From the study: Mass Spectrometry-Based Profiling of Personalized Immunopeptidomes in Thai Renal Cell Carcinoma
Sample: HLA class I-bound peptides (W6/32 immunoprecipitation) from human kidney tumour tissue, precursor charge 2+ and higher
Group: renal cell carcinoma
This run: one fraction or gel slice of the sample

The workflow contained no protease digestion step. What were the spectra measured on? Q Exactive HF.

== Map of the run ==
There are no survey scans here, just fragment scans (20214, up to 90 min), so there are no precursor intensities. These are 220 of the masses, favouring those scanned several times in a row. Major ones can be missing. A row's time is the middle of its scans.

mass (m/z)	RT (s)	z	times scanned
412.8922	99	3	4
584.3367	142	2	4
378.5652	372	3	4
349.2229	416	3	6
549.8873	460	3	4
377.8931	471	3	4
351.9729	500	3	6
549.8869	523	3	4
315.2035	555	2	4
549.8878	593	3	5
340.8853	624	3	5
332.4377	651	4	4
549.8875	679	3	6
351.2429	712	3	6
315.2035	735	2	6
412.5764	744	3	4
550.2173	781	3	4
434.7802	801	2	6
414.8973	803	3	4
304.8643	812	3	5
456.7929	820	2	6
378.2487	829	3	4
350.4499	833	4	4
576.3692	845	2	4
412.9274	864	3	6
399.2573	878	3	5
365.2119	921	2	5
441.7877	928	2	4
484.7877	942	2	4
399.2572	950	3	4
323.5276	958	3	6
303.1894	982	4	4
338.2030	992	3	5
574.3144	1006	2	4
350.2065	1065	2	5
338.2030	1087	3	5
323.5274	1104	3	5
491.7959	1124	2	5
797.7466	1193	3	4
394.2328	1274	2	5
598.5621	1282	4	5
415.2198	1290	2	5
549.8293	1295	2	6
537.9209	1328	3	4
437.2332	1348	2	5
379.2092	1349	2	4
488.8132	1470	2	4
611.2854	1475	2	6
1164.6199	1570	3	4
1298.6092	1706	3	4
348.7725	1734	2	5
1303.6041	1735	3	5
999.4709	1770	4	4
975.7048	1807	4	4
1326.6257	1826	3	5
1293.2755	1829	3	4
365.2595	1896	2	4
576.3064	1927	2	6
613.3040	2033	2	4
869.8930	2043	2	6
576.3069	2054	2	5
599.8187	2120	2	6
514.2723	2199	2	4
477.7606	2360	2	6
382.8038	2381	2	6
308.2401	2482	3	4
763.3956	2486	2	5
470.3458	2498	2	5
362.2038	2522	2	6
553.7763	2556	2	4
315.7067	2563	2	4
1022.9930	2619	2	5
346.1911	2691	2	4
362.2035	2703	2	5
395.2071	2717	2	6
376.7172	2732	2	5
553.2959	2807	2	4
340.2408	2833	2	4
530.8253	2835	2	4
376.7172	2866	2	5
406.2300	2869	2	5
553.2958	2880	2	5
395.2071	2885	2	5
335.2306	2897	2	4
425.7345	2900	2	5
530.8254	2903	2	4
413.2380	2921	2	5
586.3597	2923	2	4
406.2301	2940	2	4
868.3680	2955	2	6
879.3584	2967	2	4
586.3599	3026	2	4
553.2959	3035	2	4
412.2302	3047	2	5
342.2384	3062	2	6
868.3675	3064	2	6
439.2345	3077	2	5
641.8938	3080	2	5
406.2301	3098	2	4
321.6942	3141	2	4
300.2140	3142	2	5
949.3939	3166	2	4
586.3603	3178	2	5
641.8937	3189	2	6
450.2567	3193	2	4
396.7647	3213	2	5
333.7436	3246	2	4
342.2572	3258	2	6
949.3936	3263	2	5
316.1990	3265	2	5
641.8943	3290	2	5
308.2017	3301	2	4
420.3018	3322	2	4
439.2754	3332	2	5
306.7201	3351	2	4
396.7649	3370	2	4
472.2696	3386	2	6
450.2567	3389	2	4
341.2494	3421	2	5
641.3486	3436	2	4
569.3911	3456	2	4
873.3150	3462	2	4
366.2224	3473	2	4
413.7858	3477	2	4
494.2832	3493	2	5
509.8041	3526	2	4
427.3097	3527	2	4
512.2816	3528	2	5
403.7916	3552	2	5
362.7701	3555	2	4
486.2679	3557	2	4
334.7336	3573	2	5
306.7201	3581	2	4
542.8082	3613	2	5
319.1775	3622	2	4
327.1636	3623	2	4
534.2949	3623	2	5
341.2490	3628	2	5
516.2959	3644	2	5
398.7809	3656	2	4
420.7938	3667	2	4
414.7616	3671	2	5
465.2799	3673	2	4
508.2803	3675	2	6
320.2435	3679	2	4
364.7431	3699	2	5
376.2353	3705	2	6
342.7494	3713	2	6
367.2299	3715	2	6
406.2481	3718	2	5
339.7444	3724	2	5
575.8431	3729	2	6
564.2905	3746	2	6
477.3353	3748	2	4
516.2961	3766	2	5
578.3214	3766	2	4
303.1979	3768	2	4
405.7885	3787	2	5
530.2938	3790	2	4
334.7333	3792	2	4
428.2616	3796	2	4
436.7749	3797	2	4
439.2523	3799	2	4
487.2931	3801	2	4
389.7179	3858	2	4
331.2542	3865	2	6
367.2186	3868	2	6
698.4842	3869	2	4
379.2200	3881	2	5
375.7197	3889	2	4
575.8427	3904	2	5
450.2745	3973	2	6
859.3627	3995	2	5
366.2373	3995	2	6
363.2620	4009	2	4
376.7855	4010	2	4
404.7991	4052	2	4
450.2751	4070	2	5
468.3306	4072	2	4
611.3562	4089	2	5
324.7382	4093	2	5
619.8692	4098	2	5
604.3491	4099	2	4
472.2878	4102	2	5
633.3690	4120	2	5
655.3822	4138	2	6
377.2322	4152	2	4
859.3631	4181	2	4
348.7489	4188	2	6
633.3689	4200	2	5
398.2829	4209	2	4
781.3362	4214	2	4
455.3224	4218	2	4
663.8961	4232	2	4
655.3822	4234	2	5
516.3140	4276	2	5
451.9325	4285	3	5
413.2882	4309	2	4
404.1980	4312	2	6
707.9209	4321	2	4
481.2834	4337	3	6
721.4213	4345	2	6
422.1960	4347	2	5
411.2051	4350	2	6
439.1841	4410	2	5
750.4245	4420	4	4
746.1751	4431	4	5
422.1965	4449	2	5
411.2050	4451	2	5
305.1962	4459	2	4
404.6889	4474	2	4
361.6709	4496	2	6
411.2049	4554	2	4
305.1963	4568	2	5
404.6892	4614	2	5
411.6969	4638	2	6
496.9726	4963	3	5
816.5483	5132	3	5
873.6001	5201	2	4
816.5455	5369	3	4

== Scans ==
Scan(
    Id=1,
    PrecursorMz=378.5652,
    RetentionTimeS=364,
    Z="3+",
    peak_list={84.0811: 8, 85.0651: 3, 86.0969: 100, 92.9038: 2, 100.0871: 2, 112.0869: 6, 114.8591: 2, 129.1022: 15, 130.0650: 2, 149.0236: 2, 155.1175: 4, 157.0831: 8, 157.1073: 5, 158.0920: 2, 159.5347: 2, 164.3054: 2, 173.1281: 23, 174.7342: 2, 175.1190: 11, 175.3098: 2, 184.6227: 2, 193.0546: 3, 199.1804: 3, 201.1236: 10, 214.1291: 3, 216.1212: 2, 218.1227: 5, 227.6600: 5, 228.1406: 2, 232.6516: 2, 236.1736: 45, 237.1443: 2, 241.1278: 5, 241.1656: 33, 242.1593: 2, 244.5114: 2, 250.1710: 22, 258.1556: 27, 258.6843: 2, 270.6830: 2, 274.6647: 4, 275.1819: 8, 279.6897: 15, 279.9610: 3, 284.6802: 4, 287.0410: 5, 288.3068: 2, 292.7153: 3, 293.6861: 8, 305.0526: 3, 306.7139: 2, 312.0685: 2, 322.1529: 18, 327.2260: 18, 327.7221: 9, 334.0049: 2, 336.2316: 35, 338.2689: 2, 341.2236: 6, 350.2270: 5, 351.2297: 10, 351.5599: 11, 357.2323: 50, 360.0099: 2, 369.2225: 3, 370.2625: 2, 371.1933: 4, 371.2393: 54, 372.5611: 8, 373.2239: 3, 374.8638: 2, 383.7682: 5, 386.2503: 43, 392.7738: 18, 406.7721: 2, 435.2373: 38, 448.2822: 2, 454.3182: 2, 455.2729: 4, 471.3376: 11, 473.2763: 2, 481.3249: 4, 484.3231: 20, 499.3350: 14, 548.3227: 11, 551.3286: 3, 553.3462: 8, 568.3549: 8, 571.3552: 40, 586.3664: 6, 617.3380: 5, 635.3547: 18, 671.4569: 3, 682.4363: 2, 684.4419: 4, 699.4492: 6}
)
Fragment assignments: 175.1190 y1; 322.1529 y2; 435.2373 y3; 218.1227 y3++; 548.3227 y4; 274.6647 y4++; 635.3547 y5; 258.1556 b2; 386.2503 b3; 499.3350 b4; 250.1710 b4++; 586.3664 b5; 293.6861 b5++; 699.4492 b6; 350.2270 b6++; 406.7721 b7++; 157.1073 y1-H2O; 158.0920 y1-NH3; 371.2393 y3-CH4SO; 484.3231 y4-CH4SO; 571.3552 y5-CH4SO; 617.3380 y5-H2O; 684.4419 y6-CH4SO; 241.1278 b2-NH3; 369.2225 b3-NH3; 184.6227 b3-H2O++; 481.3249 b4-H2O; 241.1656 b4-H2O++; 568.3549 b5-H2O; 284.6802 b5-H2O++; 341.2236 b6-H2O++; 471.3376 a4; 671.4569 a6; 357.2323 precursor-CH4SO+++; 372.5611 precursor-H2O+++; 173.1281 internal-LS-CO; 201.1236 internal-LS; 84.0811 Imm-K-NH3; 86.0969 Imm-L/I; 112.0869 Imm-R-NH3
Hits:
1) RTKLSLIM[+15.9949]R, probability 0.99

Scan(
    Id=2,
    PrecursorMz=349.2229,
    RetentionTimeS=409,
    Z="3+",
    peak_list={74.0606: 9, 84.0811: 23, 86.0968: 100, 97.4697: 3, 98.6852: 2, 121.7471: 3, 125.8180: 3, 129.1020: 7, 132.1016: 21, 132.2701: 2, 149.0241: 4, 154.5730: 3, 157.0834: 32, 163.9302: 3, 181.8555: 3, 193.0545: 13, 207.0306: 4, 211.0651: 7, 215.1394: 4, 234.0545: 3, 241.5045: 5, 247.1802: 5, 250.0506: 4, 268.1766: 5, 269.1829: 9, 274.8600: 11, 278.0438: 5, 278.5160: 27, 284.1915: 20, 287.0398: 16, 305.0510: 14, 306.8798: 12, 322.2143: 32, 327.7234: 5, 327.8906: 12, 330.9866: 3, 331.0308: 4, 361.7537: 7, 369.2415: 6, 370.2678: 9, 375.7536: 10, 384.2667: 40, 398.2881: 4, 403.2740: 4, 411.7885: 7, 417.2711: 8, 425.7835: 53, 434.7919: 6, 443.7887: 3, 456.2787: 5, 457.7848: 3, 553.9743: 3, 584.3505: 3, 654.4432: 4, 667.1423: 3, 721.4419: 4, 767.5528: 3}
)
Fragment assignments: 132.1016 y1; 398.2881 b3; 654.4432 b6; 327.7234 b6++; 384.2667 b7++; 457.7848 b8++; 215.1394 y2-CH4SO; 456.2787 y5-CH4SO; 268.1766 b2-NH3; 375.7536 b7-NH3++; 327.8906 precursor-CH4SO+++; 84.0811 Imm-K-NH3; 86.0968 Imm-L/I
Hits:
1) KRLKGALM[+15.9949]L, probability 0.98

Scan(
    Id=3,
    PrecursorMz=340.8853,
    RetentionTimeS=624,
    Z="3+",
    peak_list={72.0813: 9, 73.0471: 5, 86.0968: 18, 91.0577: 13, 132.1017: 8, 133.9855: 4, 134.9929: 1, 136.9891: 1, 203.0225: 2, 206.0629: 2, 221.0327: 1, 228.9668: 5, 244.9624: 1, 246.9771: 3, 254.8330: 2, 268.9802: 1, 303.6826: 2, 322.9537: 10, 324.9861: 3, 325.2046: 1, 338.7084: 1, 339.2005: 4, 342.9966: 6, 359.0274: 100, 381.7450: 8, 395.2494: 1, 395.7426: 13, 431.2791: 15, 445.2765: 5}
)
Fragment assignments: 132.1017 y1; 303.6826 b5++; 339.2005 b6++; 395.7426 b7++; 445.2765 b8++; 72.0813 Imm-V; 86.0968 Imm-L/I
Hits:
1) GRHVRALVL, probability 0.99

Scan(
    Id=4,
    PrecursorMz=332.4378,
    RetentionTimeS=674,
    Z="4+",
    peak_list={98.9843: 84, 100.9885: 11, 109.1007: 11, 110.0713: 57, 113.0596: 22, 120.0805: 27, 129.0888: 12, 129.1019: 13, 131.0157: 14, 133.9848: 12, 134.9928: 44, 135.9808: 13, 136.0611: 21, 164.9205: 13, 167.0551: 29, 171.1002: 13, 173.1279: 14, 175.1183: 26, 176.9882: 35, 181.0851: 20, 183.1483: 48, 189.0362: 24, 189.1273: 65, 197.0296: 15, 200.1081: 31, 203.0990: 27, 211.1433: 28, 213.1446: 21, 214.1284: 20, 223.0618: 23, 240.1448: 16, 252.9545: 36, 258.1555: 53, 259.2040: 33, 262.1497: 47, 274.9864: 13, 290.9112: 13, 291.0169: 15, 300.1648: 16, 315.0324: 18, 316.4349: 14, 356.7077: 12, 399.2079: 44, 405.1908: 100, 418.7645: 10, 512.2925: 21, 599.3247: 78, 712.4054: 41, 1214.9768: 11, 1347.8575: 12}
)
Fragment assignments: 175.1183 y1; 262.1497 y2; 399.2079 y3; 200.1081 y3++; 512.2925 y4; 599.3247 y5; 300.1648 y5++; 712.4054 y6; 356.7077 y6++; 258.1555 b2; 405.1908 b3; 203.0990 b3++; 240.1448 b2-H2O; 316.4349 precursor-CH4SO++++; 183.1483 internal-PL-CO; 211.1433 internal-PL; 110.0713 Imm-H
Hits:
1) RTM[+15.9949]PLLSLHSR, probability 0.99

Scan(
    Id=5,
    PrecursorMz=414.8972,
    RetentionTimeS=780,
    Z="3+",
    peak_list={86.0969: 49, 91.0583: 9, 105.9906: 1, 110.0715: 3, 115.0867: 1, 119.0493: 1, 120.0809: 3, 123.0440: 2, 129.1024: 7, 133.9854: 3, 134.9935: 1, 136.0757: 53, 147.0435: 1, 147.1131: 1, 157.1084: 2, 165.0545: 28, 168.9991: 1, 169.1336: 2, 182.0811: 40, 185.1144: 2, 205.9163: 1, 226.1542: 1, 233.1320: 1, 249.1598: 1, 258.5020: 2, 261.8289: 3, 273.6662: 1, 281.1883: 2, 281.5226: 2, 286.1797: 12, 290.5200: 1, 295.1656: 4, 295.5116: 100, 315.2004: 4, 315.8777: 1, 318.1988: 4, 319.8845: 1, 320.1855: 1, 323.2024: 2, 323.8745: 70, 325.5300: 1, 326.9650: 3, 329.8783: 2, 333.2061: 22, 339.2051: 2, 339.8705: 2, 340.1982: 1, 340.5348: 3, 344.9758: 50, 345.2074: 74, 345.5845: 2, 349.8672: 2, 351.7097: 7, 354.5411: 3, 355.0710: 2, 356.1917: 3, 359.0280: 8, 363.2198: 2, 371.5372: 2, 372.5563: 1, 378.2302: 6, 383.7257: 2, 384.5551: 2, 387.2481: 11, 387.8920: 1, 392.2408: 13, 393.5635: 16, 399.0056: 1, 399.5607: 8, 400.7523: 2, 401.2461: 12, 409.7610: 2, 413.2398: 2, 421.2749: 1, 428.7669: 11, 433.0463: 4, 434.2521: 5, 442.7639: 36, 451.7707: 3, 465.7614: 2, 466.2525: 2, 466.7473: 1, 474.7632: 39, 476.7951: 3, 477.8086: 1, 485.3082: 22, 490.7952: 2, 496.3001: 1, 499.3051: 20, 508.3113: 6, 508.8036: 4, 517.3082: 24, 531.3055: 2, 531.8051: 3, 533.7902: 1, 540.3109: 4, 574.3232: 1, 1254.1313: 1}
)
Fragment assignments: 182.0811 y1; 295.1656 y2; 157.1084 b2++; 574.3232 b4; 351.7097 b5++; 401.2461 b6++; 474.7632 b7++; 531.3055 b8++; 392.2408 b6-H2O++; 465.7614 b7-H2O++; 466.2525 b7-NH3++; 393.5635 precursor-CH4SO+++; 86.0969 Imm-L/I; 120.0809 Imm-F; 136.0757 Imm-Y; 531.8051 b8++ M+1
Hits:
1) RRNFKVM[+15.9949]IY, probability 0.99

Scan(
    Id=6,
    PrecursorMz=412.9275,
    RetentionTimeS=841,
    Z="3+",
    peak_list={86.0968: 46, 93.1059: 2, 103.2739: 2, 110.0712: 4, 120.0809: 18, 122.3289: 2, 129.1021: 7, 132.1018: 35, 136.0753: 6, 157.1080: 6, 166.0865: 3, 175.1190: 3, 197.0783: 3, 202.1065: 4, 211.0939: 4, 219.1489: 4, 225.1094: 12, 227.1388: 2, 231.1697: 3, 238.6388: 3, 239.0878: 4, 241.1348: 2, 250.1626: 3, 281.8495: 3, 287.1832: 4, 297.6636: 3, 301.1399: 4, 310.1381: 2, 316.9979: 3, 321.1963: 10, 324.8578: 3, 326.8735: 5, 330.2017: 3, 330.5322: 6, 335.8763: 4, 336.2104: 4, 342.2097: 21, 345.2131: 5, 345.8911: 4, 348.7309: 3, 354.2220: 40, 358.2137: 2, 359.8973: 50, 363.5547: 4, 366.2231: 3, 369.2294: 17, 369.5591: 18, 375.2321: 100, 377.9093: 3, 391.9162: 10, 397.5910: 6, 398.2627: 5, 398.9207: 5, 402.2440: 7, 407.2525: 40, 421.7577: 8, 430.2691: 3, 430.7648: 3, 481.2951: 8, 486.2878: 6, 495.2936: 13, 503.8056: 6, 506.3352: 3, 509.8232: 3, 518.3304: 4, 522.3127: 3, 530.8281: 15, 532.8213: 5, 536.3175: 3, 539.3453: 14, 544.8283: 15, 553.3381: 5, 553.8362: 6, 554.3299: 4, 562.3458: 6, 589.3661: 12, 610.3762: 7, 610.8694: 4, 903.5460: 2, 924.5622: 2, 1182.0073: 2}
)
Fragment assignments: 132.1018 y1; 231.1697 y2; 506.3352 y4; 924.5622 y7; 157.1080 b2++; 238.6388 b3++; 366.2231 b5++; 430.2691 b6++; 503.8056 b7++; 553.3381 b8++; 421.7577 b6-NH3++; 495.2936 b7-NH3++; 544.8283 b8-NH3++; 407.2525 precursor-NH3+++; 86.0968 Imm-L/I; 120.0809 Imm-F; 136.0753 Imm-Y; 553.8362 b8++ M+1
Hits:
1) RRYVRKFVL, probability 0.99

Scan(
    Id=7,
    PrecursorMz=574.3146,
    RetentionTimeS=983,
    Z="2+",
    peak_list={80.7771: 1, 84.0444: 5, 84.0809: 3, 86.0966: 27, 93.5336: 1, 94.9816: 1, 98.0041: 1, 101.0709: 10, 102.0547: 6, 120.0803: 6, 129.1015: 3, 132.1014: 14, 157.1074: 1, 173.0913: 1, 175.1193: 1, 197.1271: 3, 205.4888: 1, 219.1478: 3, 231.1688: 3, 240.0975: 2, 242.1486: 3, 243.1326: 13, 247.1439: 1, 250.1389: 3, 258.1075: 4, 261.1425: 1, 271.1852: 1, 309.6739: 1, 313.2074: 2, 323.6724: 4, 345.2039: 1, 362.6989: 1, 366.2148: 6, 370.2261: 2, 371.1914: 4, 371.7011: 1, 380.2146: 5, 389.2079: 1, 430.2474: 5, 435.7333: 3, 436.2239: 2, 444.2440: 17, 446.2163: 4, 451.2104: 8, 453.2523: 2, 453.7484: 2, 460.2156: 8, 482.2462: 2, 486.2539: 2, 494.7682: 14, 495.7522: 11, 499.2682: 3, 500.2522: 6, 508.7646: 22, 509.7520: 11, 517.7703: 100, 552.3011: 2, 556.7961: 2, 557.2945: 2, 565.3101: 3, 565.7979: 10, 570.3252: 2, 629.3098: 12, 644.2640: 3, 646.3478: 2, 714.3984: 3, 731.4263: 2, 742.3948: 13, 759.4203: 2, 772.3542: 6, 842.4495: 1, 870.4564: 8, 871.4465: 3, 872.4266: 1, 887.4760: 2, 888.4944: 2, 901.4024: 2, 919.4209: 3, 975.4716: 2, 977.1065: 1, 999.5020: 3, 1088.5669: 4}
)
Fragment assignments: 132.1014 y1; 261.1425 y2; 313.2074 b2; 370.2261 b3; 499.2682 b4; 250.1389 b4++; 323.6724 b5++; 759.4203 b6; 380.2146 b6++; 887.4760 b7; 444.2440 b7++; 508.7646 b8++; 243.1326 y2-H2O; 371.1914 y3-H2O; 482.2462 b4-NH3; 629.3098 b5-NH3; 742.3948 b6-NH3; 371.7011 b6-NH3++; 870.4564 b7-NH3; 435.7333 b7-NH3++; 999.5020 b8-NH3; 500.2522 b8-NH3++; 731.4263 a6; 565.3101 precursor-H2O++; 565.7979 precursor-NH3++; 240.0975 internal-QE-H2O; 242.1486 internal-IQ; 258.1075 internal-QE; 84.0444 Imm-E-H2O; 86.0966 Imm-L/I; 101.0709 Imm-Q; 102.0547 Imm-E; 120.0803 Imm-F
Hits:
1) RRGEFIQEI, probability 0.99

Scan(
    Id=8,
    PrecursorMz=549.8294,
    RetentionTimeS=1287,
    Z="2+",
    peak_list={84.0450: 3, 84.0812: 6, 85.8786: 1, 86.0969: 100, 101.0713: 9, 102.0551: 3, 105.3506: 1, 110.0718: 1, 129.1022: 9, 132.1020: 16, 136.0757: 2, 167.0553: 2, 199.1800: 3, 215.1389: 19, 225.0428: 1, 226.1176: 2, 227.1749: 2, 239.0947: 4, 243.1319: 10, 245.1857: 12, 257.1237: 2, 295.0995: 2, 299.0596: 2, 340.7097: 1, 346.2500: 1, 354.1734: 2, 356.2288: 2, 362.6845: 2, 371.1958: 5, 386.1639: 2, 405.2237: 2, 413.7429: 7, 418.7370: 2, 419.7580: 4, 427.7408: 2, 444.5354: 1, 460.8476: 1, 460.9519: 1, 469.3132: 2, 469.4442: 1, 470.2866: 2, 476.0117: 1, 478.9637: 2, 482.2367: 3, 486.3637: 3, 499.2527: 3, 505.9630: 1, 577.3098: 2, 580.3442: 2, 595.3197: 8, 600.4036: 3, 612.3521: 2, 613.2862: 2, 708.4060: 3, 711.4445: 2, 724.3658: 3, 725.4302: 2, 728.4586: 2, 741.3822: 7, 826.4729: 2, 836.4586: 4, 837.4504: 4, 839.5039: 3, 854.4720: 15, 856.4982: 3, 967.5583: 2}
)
Fragment assignments: 132.1020 y1; 245.1857 y2; 486.3637 y4; 600.4036 y5; 728.4586 y6; 243.1319 b2; 371.1958 b3; 499.2527 b4; 613.2862 b5; 741.3822 b6; 854.4720 b7; 427.7408 b7++; 967.5583 b8; 227.1749 y2-H2O; 711.4445 y6-NH3; 356.2288 y6-NH3++; 839.5039 y7-NH3; 724.3658 b6-NH3; 362.6845 b6-NH3++; 836.4586 b7-H2O; 837.4504 b7-NH3; 418.7370 b7-H2O++; 215.1389 a2; 826.4729 a7; 257.1237 internal-QQ; 386.1639 internal-EQQ; 469.3132 internal-NKIL; 84.0450 Imm-E-H2O; 84.0812 Imm-K-NH3; 86.0969 Imm-L/I; 101.0713 Imm-Q; 102.0551 Imm-E
Hits:
1) LEQQNKILL, probability 0.99

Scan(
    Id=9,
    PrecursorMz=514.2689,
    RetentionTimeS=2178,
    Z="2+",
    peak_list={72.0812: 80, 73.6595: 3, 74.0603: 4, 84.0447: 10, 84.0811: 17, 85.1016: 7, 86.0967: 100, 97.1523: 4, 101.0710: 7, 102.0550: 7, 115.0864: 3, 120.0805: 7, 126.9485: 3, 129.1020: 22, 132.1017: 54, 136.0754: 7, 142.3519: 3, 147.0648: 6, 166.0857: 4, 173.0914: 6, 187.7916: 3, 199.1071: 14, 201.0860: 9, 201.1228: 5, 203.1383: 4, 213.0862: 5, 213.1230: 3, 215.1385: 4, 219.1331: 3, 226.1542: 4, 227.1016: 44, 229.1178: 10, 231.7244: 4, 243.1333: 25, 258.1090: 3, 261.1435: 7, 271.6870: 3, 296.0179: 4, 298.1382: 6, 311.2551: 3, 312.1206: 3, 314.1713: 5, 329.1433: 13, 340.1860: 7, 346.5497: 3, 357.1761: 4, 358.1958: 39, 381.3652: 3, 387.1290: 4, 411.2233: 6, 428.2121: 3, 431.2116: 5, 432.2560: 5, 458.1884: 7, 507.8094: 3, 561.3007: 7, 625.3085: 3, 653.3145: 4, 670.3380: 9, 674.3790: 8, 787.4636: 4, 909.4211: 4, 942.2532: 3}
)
Fragment assignments: 132.1017 y1; 261.1435 y2; 358.1958 y3; 243.1333 b2; 314.1713 b3; 670.3380 b6; 340.1860 y3-H2O; 653.3145 b6-NH3; 215.1385 a2; 173.0914 internal-EA-CO; 199.1071 internal-PE-CO; 201.0860 internal-EA; 227.1016 internal-PE; 258.1090 internal-EQ; 329.1433 internal-AEQ; 357.1761 internal-EQV; 428.2121 internal-AEQV; 458.1884 internal-EAEQ; 72.0812 Imm-V; 84.0447 Imm-E-H2O; 86.0967 Imm-L/I; 101.0710 Imm-Q; 102.0550 Imm-E
Hits:
1) IEAEQVPEL, probability 0.95

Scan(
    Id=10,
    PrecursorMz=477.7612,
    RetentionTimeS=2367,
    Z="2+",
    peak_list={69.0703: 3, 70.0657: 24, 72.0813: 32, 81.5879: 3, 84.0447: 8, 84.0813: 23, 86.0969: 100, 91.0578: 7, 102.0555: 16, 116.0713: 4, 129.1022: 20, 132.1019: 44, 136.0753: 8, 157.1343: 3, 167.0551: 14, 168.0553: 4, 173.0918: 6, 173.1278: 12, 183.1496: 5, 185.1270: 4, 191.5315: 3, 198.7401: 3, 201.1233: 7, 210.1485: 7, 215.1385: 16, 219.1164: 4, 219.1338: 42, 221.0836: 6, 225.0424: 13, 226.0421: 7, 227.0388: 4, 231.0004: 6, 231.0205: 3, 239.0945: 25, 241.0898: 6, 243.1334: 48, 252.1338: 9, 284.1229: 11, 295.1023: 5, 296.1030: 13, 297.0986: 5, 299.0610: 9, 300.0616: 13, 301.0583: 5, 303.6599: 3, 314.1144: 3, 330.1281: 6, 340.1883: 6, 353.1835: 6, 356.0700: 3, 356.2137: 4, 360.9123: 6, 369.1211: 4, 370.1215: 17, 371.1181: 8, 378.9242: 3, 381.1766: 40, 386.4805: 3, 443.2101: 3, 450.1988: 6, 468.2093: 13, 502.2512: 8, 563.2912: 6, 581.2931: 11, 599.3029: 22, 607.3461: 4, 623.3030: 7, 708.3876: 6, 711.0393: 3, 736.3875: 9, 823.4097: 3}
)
Fragment assignments: 132.1019 y1; 219.1338 y2; 502.2512 y5; 599.3029 y6; 243.1334 b2; 356.2137 b3; 607.3461 b6; 736.3875 b7; 201.1233 y2-H2O; 581.2931 y6-H2O; 215.1385 a2; 708.3876 a7; 252.1338 internal-PPG; 284.1229 internal-PGE; 340.1883 internal-EIP; 381.1766 internal-PPGE; 468.2093 internal-PPGES; 70.0657 Imm-P; 84.0447 Imm-E-H2O; 86.0969 Imm-L/I; 102.0555 Imm-E
Hits:
1) IEIPPGESL, probability 0.99

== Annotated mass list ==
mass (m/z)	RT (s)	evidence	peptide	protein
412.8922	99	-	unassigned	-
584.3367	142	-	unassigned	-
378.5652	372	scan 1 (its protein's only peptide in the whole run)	RTKLSLIM[+15.9949]R	FMR1 (rests on one peptide)
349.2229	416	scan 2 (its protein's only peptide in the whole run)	KRLKGALM[+15.9949]L	ACIN1 (rests on one peptide)
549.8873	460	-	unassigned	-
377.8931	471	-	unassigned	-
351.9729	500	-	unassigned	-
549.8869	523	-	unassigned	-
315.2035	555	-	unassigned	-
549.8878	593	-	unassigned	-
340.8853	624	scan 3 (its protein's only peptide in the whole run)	GRHVRALVL	UBA1 (rests on one peptide)
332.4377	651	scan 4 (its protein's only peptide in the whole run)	RTM[+15.9949]PLLSLHSR	OAZ1 (rests on one peptide)
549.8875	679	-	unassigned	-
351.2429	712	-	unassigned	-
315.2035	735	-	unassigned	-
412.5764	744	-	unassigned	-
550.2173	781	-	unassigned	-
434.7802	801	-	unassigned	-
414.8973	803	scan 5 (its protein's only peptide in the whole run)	RRNFKVM[+15.9949]IY	CAVIN1 (rests on one peptide)
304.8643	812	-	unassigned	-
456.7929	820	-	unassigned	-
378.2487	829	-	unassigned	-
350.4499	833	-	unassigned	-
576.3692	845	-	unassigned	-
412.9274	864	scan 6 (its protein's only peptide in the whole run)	RRYVRKFVL	CHMP2A (rests on one peptide)
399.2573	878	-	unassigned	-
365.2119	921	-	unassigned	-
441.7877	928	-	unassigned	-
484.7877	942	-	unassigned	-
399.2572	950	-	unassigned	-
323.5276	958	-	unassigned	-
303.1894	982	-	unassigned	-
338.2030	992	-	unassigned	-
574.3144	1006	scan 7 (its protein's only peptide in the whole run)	RRGEFIQEI	OAS1 (rests on one peptide)
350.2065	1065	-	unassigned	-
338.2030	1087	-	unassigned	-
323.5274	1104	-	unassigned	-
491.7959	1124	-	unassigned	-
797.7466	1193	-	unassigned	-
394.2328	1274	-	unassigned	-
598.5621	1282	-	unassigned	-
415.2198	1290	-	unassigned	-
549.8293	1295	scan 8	LEQQNKILL	VIM
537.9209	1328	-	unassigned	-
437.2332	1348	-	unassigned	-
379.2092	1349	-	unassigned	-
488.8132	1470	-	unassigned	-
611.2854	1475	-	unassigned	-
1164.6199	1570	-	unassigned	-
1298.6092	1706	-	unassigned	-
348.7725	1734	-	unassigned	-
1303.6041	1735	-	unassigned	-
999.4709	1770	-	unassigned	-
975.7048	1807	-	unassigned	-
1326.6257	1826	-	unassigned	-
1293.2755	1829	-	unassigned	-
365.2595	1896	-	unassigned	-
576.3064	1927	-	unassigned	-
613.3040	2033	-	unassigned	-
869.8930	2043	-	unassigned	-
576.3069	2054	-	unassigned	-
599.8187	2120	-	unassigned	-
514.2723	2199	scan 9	IEAEQVPEL	ECPAS
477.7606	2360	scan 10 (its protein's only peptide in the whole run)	IEIPPGESL	JCAD (rests on one peptide)
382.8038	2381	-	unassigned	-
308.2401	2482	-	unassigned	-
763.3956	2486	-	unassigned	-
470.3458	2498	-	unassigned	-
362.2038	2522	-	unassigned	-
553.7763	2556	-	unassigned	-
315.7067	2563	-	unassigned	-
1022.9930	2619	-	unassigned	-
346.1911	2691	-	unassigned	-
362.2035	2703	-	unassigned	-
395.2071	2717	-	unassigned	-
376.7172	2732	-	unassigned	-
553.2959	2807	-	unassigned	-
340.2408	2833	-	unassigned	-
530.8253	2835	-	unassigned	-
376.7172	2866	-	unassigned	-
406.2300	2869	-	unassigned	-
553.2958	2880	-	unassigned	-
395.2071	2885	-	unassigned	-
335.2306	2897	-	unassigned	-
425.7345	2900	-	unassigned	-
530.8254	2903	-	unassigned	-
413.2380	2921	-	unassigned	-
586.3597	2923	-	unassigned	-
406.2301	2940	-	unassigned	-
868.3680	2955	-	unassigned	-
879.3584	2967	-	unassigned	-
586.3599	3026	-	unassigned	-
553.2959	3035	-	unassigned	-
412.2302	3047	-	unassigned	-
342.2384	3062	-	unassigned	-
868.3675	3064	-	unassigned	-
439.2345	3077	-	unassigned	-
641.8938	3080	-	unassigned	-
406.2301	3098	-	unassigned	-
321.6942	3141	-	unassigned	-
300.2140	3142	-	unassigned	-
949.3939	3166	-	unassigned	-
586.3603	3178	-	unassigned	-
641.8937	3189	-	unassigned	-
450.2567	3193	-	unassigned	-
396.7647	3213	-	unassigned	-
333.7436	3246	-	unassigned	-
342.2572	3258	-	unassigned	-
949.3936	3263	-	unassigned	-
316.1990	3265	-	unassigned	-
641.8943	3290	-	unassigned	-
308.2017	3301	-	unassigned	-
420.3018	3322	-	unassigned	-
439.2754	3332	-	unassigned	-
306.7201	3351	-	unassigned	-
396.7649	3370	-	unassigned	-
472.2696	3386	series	probably a PEG-type polymer or detergent, in a series with steps of C2H4O	-
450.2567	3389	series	probably a PEG-type polymer or detergent, in a series with steps of C2H4O	-
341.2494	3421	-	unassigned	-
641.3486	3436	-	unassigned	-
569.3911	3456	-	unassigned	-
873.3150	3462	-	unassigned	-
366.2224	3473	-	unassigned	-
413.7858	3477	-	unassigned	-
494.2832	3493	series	probably a PEG-type polymer or detergent, in a series with steps of C2H4O	-
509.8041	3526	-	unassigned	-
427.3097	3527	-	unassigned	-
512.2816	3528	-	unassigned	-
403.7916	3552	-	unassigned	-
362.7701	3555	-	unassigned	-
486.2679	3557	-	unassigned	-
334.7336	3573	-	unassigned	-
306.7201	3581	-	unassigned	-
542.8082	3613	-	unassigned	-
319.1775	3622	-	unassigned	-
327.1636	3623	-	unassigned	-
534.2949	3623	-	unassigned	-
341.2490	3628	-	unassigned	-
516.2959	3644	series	probably a PEG-type polymer or detergent, in a series with steps of C2H4O	-
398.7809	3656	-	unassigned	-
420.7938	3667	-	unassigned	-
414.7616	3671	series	probably a PEG-type polymer or detergent, in a series with steps of C2H4O	-
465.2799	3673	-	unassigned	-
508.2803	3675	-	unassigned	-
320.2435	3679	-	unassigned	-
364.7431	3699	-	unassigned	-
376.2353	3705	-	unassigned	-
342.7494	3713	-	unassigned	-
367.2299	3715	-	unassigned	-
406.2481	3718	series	probably a PEG-type polymer or detergent, in a series with steps of C2H4O	-
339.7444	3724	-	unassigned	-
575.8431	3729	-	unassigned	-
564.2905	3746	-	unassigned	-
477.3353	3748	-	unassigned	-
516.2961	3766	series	probably a PEG-type polymer or detergent, in a series with steps of C2H4O	-
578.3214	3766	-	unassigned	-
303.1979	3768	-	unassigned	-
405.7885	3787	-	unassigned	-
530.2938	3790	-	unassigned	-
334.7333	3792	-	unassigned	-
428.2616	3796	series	probably a PEG-type polymer or detergent, in a series with steps of C2H4O	-
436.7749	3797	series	probably a PEG-type polymer or detergent, in a series with steps of C2H4O	-
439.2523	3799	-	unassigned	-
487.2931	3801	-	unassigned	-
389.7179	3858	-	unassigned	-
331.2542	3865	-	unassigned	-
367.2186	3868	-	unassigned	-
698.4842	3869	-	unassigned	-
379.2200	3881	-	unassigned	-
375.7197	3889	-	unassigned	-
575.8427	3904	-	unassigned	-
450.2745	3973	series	probably a PEG-type polymer or detergent, in a series with steps of C2H4O	-
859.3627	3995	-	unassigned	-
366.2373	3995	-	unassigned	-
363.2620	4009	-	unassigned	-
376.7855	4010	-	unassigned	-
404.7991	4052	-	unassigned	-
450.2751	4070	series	probably a PEG-type polymer or detergent, in a series with steps of C2H4O	-
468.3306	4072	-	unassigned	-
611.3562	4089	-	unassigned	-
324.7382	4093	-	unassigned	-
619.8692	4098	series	probably a PEG-type polymer or detergent, in a series with steps of C2H4O	-
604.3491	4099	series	probably a PEG-type polymer or detergent, in a series with steps of C2H4O	-
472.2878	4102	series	probably a PEG-type polymer or detergent, in a series with steps of C2H4O	-
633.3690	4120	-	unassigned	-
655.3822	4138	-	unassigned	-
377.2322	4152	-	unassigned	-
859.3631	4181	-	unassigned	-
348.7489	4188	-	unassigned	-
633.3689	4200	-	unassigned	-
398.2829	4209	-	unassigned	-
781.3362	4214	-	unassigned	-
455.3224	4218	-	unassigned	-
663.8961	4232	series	probably a PEG-type polymer or detergent, in a series with steps of C2H4O	-
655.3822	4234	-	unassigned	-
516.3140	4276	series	probably a PEG-type polymer or detergent, in a series with steps of C2H4O	-
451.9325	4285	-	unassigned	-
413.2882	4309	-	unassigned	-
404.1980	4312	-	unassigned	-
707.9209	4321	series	probably a PEG-type polymer or detergent, in a series with steps of C2H4O	-
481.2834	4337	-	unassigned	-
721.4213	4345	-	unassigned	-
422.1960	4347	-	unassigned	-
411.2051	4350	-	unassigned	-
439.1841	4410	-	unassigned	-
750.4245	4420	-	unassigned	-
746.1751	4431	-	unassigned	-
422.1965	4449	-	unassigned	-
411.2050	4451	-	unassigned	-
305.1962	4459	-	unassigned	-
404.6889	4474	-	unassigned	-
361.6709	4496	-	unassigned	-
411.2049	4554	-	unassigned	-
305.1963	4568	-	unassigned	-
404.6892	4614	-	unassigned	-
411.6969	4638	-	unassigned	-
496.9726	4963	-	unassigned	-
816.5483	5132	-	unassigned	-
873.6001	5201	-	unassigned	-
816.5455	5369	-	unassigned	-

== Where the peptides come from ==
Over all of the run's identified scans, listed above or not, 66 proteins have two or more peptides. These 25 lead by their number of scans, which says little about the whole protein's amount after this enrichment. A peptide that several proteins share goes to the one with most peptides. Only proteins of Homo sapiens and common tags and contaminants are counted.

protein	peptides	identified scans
Basement membrane-specific heparan sulfate proteoglycan core protein (HSPG2, P98160)	5	8
Nesprin-2 (SYNE2, Q8WXH0)	4	7
Heat shock 70 kDa protein 1-like (HSPA1L, P34931) (or a close relative)	2	7
Plectin (PLEC, Q15149)	5	6
Vimentin (VIM, P08670)	4	6
Myosin-9 (MYH9, P35579)	4	5
Junction plakoglobin (JUP, P14923)	3	5
Histone H2A type 1-A (H2AC1, Q96QV6) (or a close relative)	2	5
Mortality factor 4-like protein 1 (MORF4L1, Q9UBU8)	2	5
Catenin alpha-1 (CTNNA1, P35221)	3	4
SH2 domain-containing protein 3C (SH2D3C, Q8N5H7)	2	4
Plasmanylethanolamine desaturase 1 (PEDS1, A5PLL7)	2	4
Perilipin-2 (PLIN2, Q99541)	2	4
Sterol carrier protein 2 (SCP2, P22307)	2	4
Neuroblast differentiation-associated protein AHNAK (AHNAK, Q09666)	3	3
Spectrin beta chain, non-erythrocytic 1 (SPTBN1, Q01082)	3	3
Albumin (ALB, P02768)	3	3
Clathrin heavy chain 1 (CLTC, Q00610)	3	3
Actin, cytoplasmic 2 (ACTG1, P63261) (or a close relative)	2	3
Histone H3.3 (H3-3A, P84243) (or a close relative)	2	3
Antiviral innate immune response effector IFIT1 (IFIT1, P09914)	2	3
Polyunsaturated fatty acid 5-lipoxygenase (ALOX5, P09917)	2	3
Myoferlin (MYOF, Q9NZM1)	2	3
Heat shock protein HSP 90-beta (HSP90AB1, P08238)	2	3
Interferon-induced helicase C domain-containing protein 1 (IFIH1, Q9BYX4)	2	3